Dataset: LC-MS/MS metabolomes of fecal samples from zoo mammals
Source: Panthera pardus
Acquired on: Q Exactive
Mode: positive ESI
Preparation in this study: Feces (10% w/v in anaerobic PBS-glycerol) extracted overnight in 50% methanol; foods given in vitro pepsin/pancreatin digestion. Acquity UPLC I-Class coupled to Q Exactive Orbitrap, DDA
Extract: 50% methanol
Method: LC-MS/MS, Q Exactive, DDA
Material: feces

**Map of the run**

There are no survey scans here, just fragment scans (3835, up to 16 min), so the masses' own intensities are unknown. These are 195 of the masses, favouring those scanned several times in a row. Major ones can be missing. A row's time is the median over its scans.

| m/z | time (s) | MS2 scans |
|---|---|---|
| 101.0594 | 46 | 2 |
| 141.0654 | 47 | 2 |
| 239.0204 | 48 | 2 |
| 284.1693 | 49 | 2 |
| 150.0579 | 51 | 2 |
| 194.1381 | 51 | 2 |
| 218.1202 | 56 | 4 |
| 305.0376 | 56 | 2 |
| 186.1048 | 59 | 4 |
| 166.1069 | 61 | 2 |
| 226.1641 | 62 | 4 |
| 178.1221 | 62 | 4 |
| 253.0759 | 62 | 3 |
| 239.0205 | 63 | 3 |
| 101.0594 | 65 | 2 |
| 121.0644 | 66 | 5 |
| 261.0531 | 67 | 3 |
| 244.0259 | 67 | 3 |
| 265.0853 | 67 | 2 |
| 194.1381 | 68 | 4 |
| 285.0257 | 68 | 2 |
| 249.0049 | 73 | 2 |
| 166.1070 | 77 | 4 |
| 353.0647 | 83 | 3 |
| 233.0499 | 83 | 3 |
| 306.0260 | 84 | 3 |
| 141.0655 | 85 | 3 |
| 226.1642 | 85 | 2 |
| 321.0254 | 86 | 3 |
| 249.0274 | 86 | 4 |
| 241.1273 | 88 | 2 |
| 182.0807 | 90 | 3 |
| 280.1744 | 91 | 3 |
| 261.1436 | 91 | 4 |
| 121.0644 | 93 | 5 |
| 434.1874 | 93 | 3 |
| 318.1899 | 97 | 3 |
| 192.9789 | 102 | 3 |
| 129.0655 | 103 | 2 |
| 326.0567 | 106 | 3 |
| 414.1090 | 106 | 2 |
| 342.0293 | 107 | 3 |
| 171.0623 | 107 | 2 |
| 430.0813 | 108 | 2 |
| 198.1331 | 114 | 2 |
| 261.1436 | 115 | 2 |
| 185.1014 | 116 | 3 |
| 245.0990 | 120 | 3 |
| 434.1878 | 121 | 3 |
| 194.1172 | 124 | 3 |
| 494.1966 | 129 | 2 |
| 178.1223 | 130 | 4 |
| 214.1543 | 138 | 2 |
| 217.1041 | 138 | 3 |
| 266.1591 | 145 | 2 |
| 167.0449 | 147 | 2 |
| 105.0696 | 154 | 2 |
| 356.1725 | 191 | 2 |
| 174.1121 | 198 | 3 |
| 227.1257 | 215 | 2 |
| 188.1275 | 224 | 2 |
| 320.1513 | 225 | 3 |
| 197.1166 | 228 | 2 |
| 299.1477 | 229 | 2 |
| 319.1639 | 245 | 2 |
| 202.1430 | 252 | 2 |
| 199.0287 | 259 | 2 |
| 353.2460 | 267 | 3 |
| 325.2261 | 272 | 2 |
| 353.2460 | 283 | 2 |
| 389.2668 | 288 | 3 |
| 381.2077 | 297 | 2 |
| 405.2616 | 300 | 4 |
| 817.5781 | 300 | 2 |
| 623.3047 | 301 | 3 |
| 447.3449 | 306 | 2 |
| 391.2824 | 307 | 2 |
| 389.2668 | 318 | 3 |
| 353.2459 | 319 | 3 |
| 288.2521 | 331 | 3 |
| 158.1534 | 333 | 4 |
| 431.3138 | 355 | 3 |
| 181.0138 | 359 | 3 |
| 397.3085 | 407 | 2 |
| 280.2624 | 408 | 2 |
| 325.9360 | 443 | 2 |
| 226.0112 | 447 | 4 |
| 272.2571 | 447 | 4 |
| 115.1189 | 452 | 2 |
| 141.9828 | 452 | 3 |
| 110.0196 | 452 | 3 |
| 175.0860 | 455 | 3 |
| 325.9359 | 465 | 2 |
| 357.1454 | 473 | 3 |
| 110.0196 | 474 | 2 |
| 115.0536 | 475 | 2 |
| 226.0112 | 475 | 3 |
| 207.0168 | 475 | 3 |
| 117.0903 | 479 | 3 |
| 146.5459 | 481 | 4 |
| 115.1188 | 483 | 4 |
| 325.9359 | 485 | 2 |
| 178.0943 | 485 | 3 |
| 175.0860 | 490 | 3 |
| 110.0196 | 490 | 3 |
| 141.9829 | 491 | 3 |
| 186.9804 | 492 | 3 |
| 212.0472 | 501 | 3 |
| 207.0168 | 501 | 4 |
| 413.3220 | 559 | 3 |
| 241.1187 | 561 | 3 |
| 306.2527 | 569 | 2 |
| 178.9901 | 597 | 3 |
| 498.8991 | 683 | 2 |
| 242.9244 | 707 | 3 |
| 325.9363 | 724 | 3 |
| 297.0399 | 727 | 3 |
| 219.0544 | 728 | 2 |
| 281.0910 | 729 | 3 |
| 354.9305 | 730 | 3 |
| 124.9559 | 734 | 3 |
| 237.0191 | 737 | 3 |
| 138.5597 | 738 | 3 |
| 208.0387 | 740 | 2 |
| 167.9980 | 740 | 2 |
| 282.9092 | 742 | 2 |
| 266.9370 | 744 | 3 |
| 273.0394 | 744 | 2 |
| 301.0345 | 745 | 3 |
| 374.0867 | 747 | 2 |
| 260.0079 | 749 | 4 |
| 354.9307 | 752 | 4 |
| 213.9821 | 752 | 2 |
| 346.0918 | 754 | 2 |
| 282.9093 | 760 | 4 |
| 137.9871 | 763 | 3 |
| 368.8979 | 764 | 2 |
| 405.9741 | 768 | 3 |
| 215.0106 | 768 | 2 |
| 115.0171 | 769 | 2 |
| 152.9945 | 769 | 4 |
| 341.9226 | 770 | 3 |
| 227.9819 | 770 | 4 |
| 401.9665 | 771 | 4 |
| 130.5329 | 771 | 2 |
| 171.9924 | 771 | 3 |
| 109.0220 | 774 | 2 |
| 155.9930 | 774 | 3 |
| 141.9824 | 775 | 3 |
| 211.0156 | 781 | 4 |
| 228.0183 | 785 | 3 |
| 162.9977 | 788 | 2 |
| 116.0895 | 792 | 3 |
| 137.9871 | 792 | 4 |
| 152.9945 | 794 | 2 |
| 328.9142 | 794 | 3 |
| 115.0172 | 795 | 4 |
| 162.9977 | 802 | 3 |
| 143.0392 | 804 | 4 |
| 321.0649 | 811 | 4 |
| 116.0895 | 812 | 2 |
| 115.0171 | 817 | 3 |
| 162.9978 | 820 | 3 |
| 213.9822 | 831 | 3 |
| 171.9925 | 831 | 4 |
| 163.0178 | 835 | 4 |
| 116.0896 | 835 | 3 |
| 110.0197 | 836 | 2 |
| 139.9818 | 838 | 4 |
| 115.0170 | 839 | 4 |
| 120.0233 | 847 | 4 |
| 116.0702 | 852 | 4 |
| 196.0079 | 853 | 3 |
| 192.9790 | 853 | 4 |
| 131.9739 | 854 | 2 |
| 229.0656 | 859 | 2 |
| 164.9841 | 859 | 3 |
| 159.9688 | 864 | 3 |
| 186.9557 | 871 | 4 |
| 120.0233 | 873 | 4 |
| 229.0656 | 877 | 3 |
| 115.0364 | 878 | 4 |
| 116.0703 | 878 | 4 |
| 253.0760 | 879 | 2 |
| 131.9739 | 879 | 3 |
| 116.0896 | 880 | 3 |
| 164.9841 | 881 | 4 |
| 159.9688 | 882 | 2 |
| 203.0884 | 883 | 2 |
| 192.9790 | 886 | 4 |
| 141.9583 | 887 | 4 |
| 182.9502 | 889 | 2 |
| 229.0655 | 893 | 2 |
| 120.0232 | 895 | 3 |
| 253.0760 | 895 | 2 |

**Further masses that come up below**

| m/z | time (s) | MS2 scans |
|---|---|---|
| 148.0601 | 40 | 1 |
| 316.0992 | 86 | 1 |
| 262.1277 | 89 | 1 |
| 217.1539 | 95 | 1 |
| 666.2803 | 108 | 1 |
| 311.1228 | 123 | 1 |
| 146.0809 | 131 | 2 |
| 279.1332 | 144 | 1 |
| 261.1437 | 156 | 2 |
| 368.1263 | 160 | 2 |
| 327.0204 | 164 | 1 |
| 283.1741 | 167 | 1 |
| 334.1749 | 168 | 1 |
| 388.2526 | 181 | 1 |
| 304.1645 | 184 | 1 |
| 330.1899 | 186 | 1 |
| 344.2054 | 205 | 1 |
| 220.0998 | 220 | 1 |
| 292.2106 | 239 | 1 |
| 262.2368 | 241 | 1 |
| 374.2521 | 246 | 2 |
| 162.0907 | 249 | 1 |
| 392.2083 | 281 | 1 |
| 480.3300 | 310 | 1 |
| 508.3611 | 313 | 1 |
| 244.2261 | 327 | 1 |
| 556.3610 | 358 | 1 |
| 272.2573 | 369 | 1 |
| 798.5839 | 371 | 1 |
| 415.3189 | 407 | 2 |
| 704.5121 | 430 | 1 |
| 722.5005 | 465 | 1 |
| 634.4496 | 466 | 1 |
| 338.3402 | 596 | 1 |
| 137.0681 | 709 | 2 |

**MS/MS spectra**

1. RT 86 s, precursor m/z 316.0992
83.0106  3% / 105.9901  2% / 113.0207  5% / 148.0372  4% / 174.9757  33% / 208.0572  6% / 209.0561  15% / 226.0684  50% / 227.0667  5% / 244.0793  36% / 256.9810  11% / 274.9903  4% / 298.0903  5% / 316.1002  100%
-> Tentatively N-Acetylmuramic Acid, CC(=O)NC1C(O)OC(CO)C(O)C1OC(C)C(=O)O or a related isomer (C11H19NO8, [M+Na]+). Confidence 0.63. Likely class: Organooxygen compounds.
Structure candidates for C11H19NO8 [M+Na]+, most likely first: N-Acetylmuramic Acid, CC(=O)NC1C(O)OC(CO)C(O)C1OC(C)C(=O)O 47% | none of these 53%
Peaks: 83.0106 = C2H4NaO2+ | 105.9901 = C3HNNaO2+ | 113.0207 = C3H6NaO3+ | 148.0372 = C6H7NNaO2+ | 208.0572 = C8H11NNaO4+ | 226.0684 = C8H13NNaO5+ | 244.0793 = C8H15NNaO6+ | 298.0903 = C11H17NNaO7+ | 316.1002 = C11H19NNaO8+ (precursor)

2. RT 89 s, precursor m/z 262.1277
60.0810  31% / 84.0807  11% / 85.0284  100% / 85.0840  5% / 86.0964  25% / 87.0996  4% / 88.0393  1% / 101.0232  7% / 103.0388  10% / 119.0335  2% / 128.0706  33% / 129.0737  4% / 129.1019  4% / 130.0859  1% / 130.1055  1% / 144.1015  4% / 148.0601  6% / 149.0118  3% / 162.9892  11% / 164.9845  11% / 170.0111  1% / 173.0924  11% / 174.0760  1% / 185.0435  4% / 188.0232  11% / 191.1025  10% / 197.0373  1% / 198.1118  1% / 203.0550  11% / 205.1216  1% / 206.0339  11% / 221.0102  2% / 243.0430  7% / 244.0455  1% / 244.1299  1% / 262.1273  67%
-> Fragments are those of a acylcarnitine. Mass fits CAR 4:1;O2, C11H19NO6, as [M+H]+. Only the carbons, unsaturation and extra oxygens of the chain are known.
Peaks: 60.0810 = C3H10N+ | 84.0807 = C5H10N+ | 85.0284 = C4H5O2+ | 86.0964 = C5H12N+ | 101.0232 = C4H5O3+ | 103.0388 = C4H7O3+ | 128.0706 = C6H10NO2+ | 144.1015 = C7H14NO2+ | 148.0601 = C5H10NO4+ | 203.0550 = C8H11O6+ | 262.1273 = C11H20NO6+ (precursor)

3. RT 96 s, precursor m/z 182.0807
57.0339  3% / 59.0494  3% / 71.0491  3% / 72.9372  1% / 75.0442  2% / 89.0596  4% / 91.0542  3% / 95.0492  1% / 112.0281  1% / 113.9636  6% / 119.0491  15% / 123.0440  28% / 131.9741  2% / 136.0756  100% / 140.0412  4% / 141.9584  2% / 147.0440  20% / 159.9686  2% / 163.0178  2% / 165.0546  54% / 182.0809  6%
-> Level 2: Tyrosine | C9H11NO3 | [M+H]+ | NC(Cc1ccc(O)cc1)C(=O)O. (Carboxylic acids and derivatives).
Peaks: 91.0542 = C7H7+ | 95.0492 = C6H7O+ | 119.0491 = C8H7O+ | 123.0440 = C7H7O2+ | 136.0756 = C8H10NO+ | 147.0440 = C9H7O2+ | 165.0546 = C9H9O3+ | 182.0809 = C9H12NO3+ (precursor)

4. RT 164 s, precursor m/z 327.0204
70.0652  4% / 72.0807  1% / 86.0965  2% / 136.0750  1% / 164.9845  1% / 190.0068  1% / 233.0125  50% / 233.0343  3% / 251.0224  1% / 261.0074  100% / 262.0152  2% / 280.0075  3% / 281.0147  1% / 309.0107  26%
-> [M+H]+ of C11H10N4O4S2; best candidate, uncertain: Hirudonucleodisulfide b, CSc1c(C(O)CO)sc2nc3[nH]c(=O)[nH]c(=O)c3nc12. Confidence 0.68. Likely class: Pteridines and derivatives.
Structure candidates for C11H10N4O4S2 [M+H]+, most likely first: Hirudonucleodisulfide b, CSc1c(C(O)CO)sc2nc3[nH]c(=O)[nH]c(=O)c3nc12 68% | none of these 32%
Peaks: 233.0125 = C9H5N4O2S+ | 309.0107 = C11H9N4O3S2+

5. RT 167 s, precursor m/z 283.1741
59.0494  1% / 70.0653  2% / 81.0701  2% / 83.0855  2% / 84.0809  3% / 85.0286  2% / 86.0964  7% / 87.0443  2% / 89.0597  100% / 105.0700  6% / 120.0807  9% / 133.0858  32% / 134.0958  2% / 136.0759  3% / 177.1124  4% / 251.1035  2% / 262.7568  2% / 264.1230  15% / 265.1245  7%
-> [M+H]+ of C12H26O7: Hexaethylene glycol, OCCOCCOCCOCCOCCOCCO. Confidence 0.90. Likely class: Organooxygen compounds.
Structure candidates for C12H26O7 [M+H]+, most likely first: Hexaethylene glycol, OCCOCCOCCOCCOCCOCCO 90% | none of these 10%
Peaks: 89.0597 = C4H9O2+ (*CCOCCO) | 105.0700 = C8H9+ | 133.0858 = C6H13O3+ (*CCOCCOCCO)

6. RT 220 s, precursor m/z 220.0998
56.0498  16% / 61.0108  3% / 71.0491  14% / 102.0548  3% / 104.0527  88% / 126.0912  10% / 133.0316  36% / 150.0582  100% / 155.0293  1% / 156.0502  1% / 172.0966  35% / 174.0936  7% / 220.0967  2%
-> Neutral formula C9H17NO3S ([M+H]+); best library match Met-C4:0, SMILES CCCC(=O)NC(CCSC)C(=O)O. A positional isomer or stereoisomer could give the same spectrum.
Peaks: 56.0498 = C3H6N+ | 61.0108 = C2H5S+ | 71.0491 = C4H7O+ (*C(=O)CCC) | 102.0548 = C4H8NO2+ | 104.0527 = C4H10NS+ | 126.0912 = C7H12NO+ | 133.0316 = C5H9O2S+ (*C(CCSC)C(=O)O) | 150.0582 = C5H12NO2S+ (*NC(CCSC)C(=O)O) | 172.0966 = C8H14NO3+

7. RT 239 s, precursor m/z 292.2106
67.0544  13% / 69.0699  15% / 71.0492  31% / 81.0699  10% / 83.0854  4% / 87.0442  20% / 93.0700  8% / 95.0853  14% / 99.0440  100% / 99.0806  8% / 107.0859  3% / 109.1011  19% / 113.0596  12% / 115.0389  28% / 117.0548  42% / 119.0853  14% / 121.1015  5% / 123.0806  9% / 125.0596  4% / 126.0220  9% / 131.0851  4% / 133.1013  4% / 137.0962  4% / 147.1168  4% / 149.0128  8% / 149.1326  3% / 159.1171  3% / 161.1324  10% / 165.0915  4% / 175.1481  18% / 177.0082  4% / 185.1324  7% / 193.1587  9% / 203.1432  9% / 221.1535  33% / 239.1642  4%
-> A weak lead: FA 14:1;O3, C14H26O5, [M+NH4]+. Confidence 0.70.
Peaks: 67.0544 = C5H7+ | 69.0699 = C5H9+ | 71.0492 = C4H7O+ | 81.0699 = C6H9+ | 83.0854 = C6H11+ | 87.0442 = C4H7O2+ | 93.0700 = C7H9+ | 95.0853 = C7H11+ | 99.0440 = C5H7O2+ | 99.0806 = C6H11O+ | 109.1011 = C8H13+ | 113.0596 = C6H9O2+ | 115.0389 = C5H7O3+ | 117.0548 = C5H9O3+ | 119.0853 = C9H11+ | 121.1015 = C9H13+ | 123.0806 = C8H11O+ | 125.0596 = C7H9O2+ | 133.1013 = C10H13+ | 147.1168 = C11H15+ | 161.1324 = C12H17+ | 175.1481 = C13H19+ | 193.1587 = C13H21O+ | 203.1432 = C14H19O+ | 221.1535 = C14H21O2+

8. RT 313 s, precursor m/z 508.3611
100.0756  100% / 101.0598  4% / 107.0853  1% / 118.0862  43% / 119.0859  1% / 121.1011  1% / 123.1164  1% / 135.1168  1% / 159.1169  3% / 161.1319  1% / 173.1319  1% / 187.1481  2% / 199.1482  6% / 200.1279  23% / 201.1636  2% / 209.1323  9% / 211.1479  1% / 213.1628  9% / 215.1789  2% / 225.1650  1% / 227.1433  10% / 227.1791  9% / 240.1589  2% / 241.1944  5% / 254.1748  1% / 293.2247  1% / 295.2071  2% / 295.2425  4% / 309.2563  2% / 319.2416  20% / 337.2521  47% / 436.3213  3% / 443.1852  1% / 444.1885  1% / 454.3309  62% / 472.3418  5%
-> Val-CA, CC(C)C(NC(=O)CCC(C)C1CCC2C3C(O)CC4CC(O)CCC4(C)C3CC(O)C12C)C(=O)O or a close isomer (C29H49NO6, [M+H]+). Confidence 0.92. Likely class: Steroids and steroid derivatives.
Peaks: 100.0756 = C5H10NO+ | 101.0598 = C5H9O2+ | 118.0862 = C5H12NO2+ | 199.1482 = C15H19+ | 200.1279 = C10H18NO3+ | 209.1323 = C16H17+ | 213.1628 = C16H21+ | 227.1433 = C16H19O+ | 227.1791 = C17H23+ | 241.1944 = C18H25+ | 454.3309 = C29H44NO3+ | 472.3418 = C29H46NO4+

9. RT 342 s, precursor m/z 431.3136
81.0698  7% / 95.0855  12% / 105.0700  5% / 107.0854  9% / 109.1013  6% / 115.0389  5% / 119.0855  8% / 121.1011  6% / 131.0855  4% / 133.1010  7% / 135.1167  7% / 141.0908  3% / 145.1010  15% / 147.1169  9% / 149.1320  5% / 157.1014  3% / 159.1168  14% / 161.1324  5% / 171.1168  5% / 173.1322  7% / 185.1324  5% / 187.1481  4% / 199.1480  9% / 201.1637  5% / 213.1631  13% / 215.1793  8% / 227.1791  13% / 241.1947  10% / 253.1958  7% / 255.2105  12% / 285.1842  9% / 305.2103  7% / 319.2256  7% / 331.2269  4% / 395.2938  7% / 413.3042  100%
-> Level 2: C27H46O6 | [M+H-2H2O]+ | CC(CCCC(CO)C(=O)O)C1CCC2C3C(O)CC4CC(O)CCC4(C)C3CC(O)C12C.
Peaks: 95.0855 = C7H11+ | 105.0700 = C8H9+ | 107.0854 = C8H11+ | 109.1013 = C8H13+ | 119.0855 = C9H11+ | 121.1011 = C9H13+ | 131.0855 = C10H11+ | 133.1010 = C10H13+ | 135.1167 = C10H15+ | 141.0908 = C8H13O2+ | 145.1010 = C11H13+ | 147.1169 = C11H15+ | 149.1320 = C11H17+ | 157.1014 = C12H13+ | 159.1168 = C12H15+ | 161.1324 = C12H17+ | 171.1168 = C13H15+ | 173.1322 = C13H17+ | 185.1324 = C14H17+ | 187.1481 = C14H19+ | 199.1480 = C15H19+ | 201.1637 = C15H21+ | 213.1631 = C16H21+ | 215.1793 = C16H23+ | 227.1791 = C17H23+ | 241.1947 = C18H25+ | 253.1958 = C19H25+ | 255.2105 = C19H27+ | 285.1842 = C19H25O2+ | 305.2103 = C19H29O3+ | 319.2256 = C20H31O3+ | 331.2269 = C21H31O3+ | 395.2938 = C27H39O2+ | 413.3042 = C27H41O3+

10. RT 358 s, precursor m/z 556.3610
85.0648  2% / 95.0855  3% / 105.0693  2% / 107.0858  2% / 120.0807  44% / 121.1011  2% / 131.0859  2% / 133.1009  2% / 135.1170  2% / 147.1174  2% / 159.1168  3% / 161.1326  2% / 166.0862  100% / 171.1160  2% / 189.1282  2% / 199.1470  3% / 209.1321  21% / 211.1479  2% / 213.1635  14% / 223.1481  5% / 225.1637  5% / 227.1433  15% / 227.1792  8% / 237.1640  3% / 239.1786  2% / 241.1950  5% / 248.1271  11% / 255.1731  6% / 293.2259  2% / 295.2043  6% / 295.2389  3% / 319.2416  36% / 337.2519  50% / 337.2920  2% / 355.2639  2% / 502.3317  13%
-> Neutral formula C33H49NO6 ([M+H]+); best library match Phe-CA, SMILES CC(CCC(=O)NC(Cc1ccccc1)C(=O)O)C1CCC2C3C(O)CC4CC(O)CCC4(C)C3CC(O)C12C. A positional isomer or stereoisomer could give the same spectrum.
Peaks: 85.0648 = C5H9O+ | 95.0855 = C7H11+ | 105.0693 = C8H9+ | 107.0858 = C8H11+ | 120.0807 = C8H10N+ phenylalanine immonium | 121.1011 = C9H13+ | 131.0859 = C10H11+ | 133.1009 = C10H13+ | 147.1174 = C11H15+ | 159.1168 = C12H15+ | 166.0862 = C9H12NO2+ (*NC(Cc1ccccc1)C(=O)O) | 171.1160 = C13H15+ | 199.1470 = C15H19+ | 209.1321 = C16H17+ | 211.1479 = C16H19+ | 213.1635 = C16H21+ | 223.1481 = C17H19+ | 225.1637 = C17H21+ | 227.1433 = C16H19O+ | 227.1792 = C17H23+ | 237.1640 = C18H21+ | 239.1786 = C18H23+ | 241.1950 = C18H25+ | 248.1271 = C14H18NO3+ (*C(C)CCC(=O)NC(Cc1ccccc1)C(=O)O) | 293.2259 = C22H29+ | 295.2043 = C21H27O+ | 319.2416 = C24H31+ | 337.2519 = C24H33O+ | 355.2639 = C24H35O2+ | 502.3317 = C33H44NO3+

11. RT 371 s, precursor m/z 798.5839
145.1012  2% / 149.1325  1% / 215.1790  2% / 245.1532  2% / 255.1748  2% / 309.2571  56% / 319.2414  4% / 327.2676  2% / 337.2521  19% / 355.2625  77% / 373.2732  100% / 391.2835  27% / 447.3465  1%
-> Likely 12-Ketolithocholic acid, CC(CCC(=O)O)C1CCC2C3CCC4CC(O)CCC4(C)C3CC(=O)C12C or a close isomer (C24H38O4, [2M+NH4]+). Confidence 0.78. Likely class: Steroids and steroid derivatives. This ion alone may not settle the call.
Peaks: 309.2571 = C23H33+ | 337.2521 = C24H33O+ | 355.2625 = C24H35O2+ | 373.2732 = C24H37O3+ | 391.2835 = C24H39O4+

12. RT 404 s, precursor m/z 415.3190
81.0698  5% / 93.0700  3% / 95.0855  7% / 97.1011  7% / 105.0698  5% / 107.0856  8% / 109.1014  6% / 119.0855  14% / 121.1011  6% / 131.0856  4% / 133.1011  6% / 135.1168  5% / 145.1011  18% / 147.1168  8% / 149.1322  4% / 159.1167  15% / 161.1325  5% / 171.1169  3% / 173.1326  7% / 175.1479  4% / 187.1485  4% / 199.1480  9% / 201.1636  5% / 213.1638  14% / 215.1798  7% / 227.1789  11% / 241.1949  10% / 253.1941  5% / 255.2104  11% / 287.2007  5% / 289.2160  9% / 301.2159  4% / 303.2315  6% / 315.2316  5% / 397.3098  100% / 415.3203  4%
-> Putatively trihydroxycholestanoic acid (C27H46O5, [M+H-2H2O]+): CC(CCCC(C)C1CCC2C3C(O)CC4CC(O)CCC4(C)C3CC(O)C12C)C(=O)O. Belongs to Steroids and steroid derivatives.
Peaks: 95.0855 = C7H11+ | 105.0698 = C8H9+ | 107.0856 = C8H11+ | 109.1014 = C8H13+ | 119.0855 = C9H11+ | 121.1011 = C9H13+ | 131.0856 = C10H11+ | 133.1011 = C10H13+ | 135.1168 = C10H15+ | 145.1011 = C11H13+ | 147.1168 = C11H15+ | 149.1322 = C11H17+ | 159.1167 = C12H15+ | 161.1325 = C12H17+ | 171.1169 = C13H15+ | 173.1326 = C13H17+ | 175.1479 = C13H19+ | 187.1485 = C14H19+ | 199.1480 = C15H19+ | 201.1636 = C15H21+ | 213.1638 = C16H21+ | 215.1798 = C16H23+ | 227.1789 = C17H23+ | 241.1949 = C18H25+ | 253.1941 = C19H25+ | 255.2104 = C19H27+ | 287.2007 = C19H27O2+ | 289.2160 = C19H29O2+ | 301.2159 = C20H29O2+ | 303.2315 = C20H31O2+ | 315.2316 = C21H31O2+ | 397.3098 = C27H41O2+ | 415.3203 = C27H43O3+ (precursor)

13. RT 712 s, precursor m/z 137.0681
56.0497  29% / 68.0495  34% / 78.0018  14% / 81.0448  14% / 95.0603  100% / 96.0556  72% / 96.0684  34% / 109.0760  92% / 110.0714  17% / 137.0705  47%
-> [M+Na]+ of C5H10N2O; best candidate, uncertain: 1,3-Dimethyl-2-imidazolidinone, CN1CCN(C)C1=O. This ion alone may not settle the call. Confidence 0.63.
Peaks: 56.0497 = C3H6N+ | 68.0495 = C4H6N+ | 81.0448 = C4H5N2+ | 95.0603 = C5H7N2+

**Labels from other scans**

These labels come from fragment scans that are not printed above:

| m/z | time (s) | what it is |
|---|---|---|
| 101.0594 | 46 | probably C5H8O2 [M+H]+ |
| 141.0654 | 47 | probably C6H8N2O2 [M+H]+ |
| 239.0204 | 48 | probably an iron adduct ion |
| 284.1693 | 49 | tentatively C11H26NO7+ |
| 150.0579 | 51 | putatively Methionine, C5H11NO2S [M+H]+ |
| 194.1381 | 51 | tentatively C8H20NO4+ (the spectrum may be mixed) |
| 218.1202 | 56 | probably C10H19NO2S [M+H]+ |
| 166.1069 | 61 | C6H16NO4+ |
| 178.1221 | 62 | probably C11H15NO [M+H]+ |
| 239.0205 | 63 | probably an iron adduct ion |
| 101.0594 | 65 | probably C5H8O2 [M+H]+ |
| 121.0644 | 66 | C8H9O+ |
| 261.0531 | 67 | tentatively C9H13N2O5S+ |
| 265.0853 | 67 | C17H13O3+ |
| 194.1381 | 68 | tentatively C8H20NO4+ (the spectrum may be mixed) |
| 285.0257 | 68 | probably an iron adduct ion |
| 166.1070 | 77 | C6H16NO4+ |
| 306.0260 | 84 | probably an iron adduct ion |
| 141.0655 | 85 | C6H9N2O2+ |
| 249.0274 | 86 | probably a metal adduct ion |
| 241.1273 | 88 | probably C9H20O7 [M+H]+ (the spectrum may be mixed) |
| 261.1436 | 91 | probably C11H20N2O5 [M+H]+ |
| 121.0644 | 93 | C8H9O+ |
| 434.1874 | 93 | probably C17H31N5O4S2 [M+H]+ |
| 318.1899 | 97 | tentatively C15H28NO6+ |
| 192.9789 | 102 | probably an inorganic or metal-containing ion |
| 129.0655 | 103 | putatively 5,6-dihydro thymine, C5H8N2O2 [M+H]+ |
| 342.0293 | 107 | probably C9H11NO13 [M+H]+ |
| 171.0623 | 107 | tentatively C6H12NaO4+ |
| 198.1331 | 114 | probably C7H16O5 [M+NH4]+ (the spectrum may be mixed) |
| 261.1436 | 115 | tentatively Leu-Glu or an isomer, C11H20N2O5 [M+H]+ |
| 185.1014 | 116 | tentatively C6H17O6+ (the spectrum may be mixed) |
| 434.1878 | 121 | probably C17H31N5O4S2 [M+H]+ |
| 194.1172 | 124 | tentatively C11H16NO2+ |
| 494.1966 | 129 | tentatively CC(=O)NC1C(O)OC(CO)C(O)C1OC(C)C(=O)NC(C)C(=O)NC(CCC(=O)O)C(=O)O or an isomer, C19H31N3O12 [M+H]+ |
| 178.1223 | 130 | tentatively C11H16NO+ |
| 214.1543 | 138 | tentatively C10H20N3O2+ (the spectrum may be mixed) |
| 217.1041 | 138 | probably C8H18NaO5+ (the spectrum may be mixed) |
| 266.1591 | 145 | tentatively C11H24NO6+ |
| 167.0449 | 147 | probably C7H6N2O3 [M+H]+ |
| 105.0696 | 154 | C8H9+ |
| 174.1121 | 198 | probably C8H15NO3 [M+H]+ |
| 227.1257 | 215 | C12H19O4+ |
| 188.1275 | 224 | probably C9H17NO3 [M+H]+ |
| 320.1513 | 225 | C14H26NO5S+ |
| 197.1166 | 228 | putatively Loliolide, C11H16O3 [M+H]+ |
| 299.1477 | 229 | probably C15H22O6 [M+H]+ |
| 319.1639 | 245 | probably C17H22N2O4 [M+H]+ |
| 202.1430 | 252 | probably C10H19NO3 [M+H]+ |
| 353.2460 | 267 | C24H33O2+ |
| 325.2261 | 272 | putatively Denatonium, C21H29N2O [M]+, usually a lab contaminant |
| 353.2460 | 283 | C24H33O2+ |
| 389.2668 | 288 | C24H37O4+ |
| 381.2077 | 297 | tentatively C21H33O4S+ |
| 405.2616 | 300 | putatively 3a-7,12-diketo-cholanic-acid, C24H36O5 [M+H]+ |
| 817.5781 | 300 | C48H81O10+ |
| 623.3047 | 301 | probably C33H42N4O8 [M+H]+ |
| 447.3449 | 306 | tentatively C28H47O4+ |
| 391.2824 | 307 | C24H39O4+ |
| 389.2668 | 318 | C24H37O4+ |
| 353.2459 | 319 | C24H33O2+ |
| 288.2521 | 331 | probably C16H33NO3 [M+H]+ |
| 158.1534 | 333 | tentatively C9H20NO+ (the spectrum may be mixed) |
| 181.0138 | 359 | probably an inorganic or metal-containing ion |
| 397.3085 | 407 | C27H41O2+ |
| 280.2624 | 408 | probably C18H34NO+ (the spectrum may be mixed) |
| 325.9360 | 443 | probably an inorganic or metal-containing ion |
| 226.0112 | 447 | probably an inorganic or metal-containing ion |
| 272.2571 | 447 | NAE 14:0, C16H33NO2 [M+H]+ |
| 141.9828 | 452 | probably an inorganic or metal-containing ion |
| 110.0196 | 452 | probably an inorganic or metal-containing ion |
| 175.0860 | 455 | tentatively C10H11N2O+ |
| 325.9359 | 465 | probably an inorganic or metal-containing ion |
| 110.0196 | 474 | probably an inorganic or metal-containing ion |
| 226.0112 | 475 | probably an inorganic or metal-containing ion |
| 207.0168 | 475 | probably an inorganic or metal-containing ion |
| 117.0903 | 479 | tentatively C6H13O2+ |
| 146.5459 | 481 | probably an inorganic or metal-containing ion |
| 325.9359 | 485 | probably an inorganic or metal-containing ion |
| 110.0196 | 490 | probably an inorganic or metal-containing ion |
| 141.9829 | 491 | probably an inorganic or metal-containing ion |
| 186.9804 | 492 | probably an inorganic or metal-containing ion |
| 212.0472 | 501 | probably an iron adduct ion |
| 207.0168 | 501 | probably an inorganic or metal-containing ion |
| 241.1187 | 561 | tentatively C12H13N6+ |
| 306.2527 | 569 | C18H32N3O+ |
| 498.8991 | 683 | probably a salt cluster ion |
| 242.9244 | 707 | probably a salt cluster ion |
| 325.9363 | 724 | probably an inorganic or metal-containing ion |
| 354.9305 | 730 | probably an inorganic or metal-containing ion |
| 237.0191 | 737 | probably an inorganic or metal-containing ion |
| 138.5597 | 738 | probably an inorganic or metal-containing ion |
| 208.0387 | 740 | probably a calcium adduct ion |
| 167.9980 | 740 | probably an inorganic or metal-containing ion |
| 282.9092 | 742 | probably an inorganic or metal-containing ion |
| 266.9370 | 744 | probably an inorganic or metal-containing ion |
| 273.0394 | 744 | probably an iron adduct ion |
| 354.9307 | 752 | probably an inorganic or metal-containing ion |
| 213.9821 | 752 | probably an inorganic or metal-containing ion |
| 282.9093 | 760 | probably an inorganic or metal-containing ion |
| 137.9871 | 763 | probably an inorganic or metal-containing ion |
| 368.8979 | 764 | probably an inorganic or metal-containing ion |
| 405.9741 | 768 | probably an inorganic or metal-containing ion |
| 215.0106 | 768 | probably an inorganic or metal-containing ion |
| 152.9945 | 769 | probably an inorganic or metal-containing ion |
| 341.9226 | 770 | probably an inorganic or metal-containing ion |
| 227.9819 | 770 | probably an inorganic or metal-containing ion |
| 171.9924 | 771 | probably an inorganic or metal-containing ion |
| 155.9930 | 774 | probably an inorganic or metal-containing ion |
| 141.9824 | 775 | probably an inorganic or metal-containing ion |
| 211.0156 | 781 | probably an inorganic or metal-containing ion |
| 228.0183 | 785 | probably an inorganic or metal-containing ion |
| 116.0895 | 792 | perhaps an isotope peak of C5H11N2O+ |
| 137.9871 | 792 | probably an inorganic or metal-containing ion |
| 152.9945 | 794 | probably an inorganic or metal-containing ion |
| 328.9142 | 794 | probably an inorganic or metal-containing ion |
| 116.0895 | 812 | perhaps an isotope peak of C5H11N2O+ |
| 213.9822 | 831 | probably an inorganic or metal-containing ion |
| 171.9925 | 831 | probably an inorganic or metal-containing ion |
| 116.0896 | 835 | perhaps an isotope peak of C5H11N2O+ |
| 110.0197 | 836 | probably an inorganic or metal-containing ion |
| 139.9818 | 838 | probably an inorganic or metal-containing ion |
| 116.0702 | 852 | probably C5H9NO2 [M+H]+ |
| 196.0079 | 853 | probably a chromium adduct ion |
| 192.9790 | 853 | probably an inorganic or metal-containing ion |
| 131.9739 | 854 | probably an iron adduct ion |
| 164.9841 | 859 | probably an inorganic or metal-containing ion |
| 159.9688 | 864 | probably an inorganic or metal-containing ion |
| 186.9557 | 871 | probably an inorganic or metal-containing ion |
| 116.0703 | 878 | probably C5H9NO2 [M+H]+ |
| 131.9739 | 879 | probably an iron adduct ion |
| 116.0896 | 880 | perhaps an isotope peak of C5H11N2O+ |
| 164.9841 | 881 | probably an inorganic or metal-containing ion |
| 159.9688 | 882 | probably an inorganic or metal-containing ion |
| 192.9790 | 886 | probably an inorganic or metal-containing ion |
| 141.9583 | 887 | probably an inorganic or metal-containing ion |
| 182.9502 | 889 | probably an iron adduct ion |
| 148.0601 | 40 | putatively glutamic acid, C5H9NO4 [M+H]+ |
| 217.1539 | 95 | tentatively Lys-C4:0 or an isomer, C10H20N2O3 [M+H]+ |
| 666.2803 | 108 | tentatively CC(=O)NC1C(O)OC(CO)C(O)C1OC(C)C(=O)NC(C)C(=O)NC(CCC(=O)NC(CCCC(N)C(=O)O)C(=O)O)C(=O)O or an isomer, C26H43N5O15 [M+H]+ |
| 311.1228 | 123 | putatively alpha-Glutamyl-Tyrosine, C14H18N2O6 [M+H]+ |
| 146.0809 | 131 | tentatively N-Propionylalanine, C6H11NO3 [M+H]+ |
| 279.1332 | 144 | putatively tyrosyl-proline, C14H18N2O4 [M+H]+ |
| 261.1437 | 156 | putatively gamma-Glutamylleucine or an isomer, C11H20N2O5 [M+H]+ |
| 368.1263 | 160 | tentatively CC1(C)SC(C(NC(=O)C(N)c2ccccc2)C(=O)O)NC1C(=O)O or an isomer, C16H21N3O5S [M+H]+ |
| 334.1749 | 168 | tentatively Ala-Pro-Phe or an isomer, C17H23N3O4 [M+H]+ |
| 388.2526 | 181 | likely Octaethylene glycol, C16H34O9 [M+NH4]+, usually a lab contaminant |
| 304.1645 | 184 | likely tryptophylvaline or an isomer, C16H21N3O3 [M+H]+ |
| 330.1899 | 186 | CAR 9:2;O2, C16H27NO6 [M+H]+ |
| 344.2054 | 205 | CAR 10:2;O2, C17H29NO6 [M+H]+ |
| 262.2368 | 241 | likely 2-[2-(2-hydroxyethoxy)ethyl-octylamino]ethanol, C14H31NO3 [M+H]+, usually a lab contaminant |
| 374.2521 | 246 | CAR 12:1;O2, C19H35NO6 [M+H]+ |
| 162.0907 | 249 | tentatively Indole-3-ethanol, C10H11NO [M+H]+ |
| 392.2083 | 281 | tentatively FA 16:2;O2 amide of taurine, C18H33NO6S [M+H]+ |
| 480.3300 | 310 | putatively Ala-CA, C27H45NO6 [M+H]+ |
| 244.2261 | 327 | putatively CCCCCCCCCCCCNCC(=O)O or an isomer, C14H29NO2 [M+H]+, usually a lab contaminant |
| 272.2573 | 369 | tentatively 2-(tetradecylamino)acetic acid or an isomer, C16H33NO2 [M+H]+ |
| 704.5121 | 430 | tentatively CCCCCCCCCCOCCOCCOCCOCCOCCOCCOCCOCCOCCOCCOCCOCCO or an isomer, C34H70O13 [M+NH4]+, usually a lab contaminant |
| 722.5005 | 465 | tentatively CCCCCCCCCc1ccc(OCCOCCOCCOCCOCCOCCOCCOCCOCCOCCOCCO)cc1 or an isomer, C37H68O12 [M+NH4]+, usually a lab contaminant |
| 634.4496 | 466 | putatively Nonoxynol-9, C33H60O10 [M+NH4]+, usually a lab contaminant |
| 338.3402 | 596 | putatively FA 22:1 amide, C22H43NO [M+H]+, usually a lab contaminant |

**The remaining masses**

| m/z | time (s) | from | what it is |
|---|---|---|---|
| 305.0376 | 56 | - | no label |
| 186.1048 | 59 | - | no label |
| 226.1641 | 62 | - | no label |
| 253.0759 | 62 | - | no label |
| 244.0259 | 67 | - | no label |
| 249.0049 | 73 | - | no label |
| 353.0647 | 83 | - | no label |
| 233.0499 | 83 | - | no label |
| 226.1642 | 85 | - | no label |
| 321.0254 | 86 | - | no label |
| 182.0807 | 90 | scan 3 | putatively Tyrosine, C9H11NO3 [M+H]+ |
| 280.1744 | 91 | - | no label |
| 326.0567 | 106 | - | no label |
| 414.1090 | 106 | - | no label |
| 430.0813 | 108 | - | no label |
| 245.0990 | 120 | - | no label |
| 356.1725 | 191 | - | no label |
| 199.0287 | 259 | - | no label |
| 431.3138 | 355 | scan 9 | putatively CC(CCCC(CO)C(=O)O)C1CCC2C3C(O)CC4CC(O)CCC4(C)C3CC(O)C12C, C27H46O6 [M+H-2H2O]+ |
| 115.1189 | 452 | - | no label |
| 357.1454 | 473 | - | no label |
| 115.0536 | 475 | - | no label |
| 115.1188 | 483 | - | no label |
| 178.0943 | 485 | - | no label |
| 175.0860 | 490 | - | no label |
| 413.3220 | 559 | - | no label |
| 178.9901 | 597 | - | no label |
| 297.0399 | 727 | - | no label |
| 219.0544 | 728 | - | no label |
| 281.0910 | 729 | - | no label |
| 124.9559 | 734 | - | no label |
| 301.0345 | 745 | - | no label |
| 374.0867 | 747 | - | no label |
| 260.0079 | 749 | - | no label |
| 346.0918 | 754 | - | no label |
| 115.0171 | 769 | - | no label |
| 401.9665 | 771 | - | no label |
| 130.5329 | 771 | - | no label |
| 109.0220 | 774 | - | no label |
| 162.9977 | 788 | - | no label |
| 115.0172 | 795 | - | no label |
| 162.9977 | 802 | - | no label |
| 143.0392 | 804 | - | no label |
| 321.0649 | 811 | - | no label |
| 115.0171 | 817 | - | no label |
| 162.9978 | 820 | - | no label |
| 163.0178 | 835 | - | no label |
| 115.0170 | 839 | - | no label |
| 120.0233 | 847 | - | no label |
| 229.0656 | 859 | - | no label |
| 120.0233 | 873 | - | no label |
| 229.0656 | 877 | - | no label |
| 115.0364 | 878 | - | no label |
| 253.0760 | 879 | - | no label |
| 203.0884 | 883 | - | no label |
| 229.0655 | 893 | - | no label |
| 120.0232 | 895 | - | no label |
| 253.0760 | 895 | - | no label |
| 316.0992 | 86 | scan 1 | tentatively N-Acetylmuramic Acid or an isomer, C11H19NO8 [M+Na]+ |
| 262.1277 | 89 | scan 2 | CAR 4:1;O2, C11H19NO6 [M+H]+ |
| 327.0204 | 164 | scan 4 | tentatively Hirudonucleodisulfide b, C11H10N4O4S2 [M+H]+ |
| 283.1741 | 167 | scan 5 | Hexaethylene glycol, C12H26O7 [M+H]+, usually a lab contaminant |
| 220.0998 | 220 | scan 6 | putatively Met-C4:0, C9H17NO3S [M+H]+ |
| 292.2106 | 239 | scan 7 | tentatively FA 14:1;O3, C14H26O5 [M+NH4]+ |
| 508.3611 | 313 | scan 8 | Val-CA or an isomer, C29H49NO6 [M+H]+ |
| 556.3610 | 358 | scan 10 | putatively Phe-CA, C33H49NO6 [M+H]+ |
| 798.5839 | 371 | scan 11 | likely 12-Ketolithocholic acid or an isomer, C24H38O4 [2M+NH4]+ |
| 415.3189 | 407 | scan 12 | putatively trihydroxycholestanoic acid, C27H46O5 [M+H-2H2O]+ |
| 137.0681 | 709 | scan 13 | tentatively 1,3-Dimethyl-2-imidazolidinone, C5H10N2O [M+Na]+ |

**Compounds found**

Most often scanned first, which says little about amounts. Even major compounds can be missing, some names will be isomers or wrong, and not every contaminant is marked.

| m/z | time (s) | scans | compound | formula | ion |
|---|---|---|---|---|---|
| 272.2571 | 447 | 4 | NAE 14:0 | C16H33NO2 | [M+H]+ |
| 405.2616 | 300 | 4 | putatively 3a-7,12-diketo-cholanic-acid | C24H36O5 | [M+H]+ |
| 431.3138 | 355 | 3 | putatively CC(CCCC(CO)C(=O)O)C1CCC2C3C(O)CC4CC(O)CCC4(C)C3CC(O)C12C | C27H46O6 | [M+H-2H2O]+ |
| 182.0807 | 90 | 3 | putatively Tyrosine | C9H11NO3 | [M+H]+ |
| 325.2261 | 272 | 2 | putatively Denatonium, usually a lab contaminant | C21H29N2O | [M]+ |
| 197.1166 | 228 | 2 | putatively Loliolide | C11H16O3 | [M+H]+ |
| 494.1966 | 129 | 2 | tentatively CC(=O)NC1C(O)OC(CO)C(O)C1OC(C)C(=O)NC(C)C(=O)NC(CCC(=O)O)C(=O)O or an isomer | C19H31N3O12 | [M+H]+ |
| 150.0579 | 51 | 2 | putatively Methionine | C5H11NO2S | [M+H]+ |
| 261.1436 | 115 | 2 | tentatively Leu-Glu or an isomer | C11H20N2O5 | [M+H]+ |
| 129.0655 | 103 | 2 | putatively 5,6-dihydro thymine | C5H8N2O2 | [M+H]+ |
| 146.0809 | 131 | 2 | tentatively N-Propionylalanine | C6H11NO3 | [M+H]+ |
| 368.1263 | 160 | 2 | tentatively CC1(C)SC(C(NC(=O)C(N)c2ccccc2)C(=O)O)NC1C(=O)O or an isomer | C16H21N3O5S | [M+H]+ |
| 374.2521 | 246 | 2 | CAR 12:1;O2 | C19H35NO6 | [M+H]+ |
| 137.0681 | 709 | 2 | tentatively 1,3-Dimethyl-2-imidazolidinone | C5H10N2O | [M+Na]+ |
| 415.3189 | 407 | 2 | putatively trihydroxycholestanoic acid | C27H46O5 | [M+H-2H2O]+ |
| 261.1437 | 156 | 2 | putatively gamma-Glutamylleucine or an isomer | C11H20N2O5 | [M+H]+ |
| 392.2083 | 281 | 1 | tentatively FA 16:2;O2 amide of taurine | C18H33NO6S | [M+H]+ |
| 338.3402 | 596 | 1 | putatively FA 22:1 amide, usually a lab contaminant | C22H43NO | [M+H]+ |
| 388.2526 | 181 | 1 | likely Octaethylene glycol, usually a lab contaminant | C16H34O9 | [M+NH4]+ |
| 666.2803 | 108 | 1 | tentatively CC(=O)NC1C(O)OC(CO)C(O)C1OC(C)C(=O)NC(C)C(=O)NC(CCC(=O)NC(CCCC(N)C(=O)O)C(=O)O)C(=O)O or an isomer | C26H43N5O15 | [M+H]+ |
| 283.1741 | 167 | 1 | Hexaethylene glycol, usually a lab contaminant | C12H26O7 | [M+H]+ |
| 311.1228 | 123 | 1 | putatively alpha-Glutamyl-Tyrosine | C14H18N2O6 | [M+H]+ |
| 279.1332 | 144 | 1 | putatively tyrosyl-proline | C14H18N2O4 | [M+H]+ |
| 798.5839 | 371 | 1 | likely 12-Ketolithocholic acid or an isomer | C24H38O4 | [2M+NH4]+ |
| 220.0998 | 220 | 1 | putatively Met-C4:0 | C9H17NO3S | [M+H]+ |
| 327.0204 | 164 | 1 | tentatively Hirudonucleodisulfide b | C11H10N4O4S2 | [M+H]+ |
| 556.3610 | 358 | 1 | putatively Phe-CA | C33H49NO6 | [M+H]+ |
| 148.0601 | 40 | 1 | putatively glutamic acid | C5H9NO4 | [M+H]+ |
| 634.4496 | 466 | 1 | putatively Nonoxynol-9, usually a lab contaminant | C33H60O10 | [M+NH4]+ |
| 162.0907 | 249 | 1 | tentatively Indole-3-ethanol | C10H11NO | [M+H]+ |
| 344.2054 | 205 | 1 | CAR 10:2;O2 | C17H29NO6 | [M+H]+ |
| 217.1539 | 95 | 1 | tentatively Lys-C4:0 or an isomer | C10H20N2O3 | [M+H]+ |
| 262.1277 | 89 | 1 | CAR 4:1;O2 | C11H19NO6 | [M+H]+ |
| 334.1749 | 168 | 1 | tentatively Ala-Pro-Phe or an isomer | C17H23N3O4 | [M+H]+ |
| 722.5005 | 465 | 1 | tentatively CCCCCCCCCc1ccc(OCCOCCOCCOCCOCCOCCOCCOCCOCCOCCOCCO)cc1 or an isomer, usually a lab contaminant | C37H68O12 | [M+NH4]+ |
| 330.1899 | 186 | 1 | CAR 9:2;O2 | C16H27NO6 | [M+H]+ |
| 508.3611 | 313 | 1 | Val-CA or an isomer | C29H49NO6 | [M+H]+ |
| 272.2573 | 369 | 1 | tentatively 2-(tetradecylamino)acetic acid or an isomer | C16H33NO2 | [M+H]+ |
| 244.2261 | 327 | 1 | putatively CCCCCCCCCCCCNCC(=O)O or an isomer, usually a lab contaminant | C14H29NO2 | [M+H]+ |
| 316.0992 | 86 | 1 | tentatively N-Acetylmuramic Acid or an isomer | C11H19NO8 | [M+Na]+ |
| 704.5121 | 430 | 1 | tentatively CCCCCCCCCCOCCOCCOCCOCCOCCOCCOCCOCCOCCOCCOCCOCCO or an isomer, usually a lab contaminant | C34H70O13 | [M+NH4]+ |
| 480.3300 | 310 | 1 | putatively Ala-CA | C27H45NO6 | [M+H]+ |
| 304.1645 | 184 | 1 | likely tryptophylvaline or an isomer | C16H21N3O3 | [M+H]+ |
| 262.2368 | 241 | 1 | likely 2-[2-(2-hydroxyethoxy)ethyl-octylamino]ethanol, usually a lab contaminant | C14H31NO3 | [M+H]+ |
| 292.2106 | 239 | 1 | tentatively FA 14:1;O3 | C14H26O5 | [M+NH4]+ |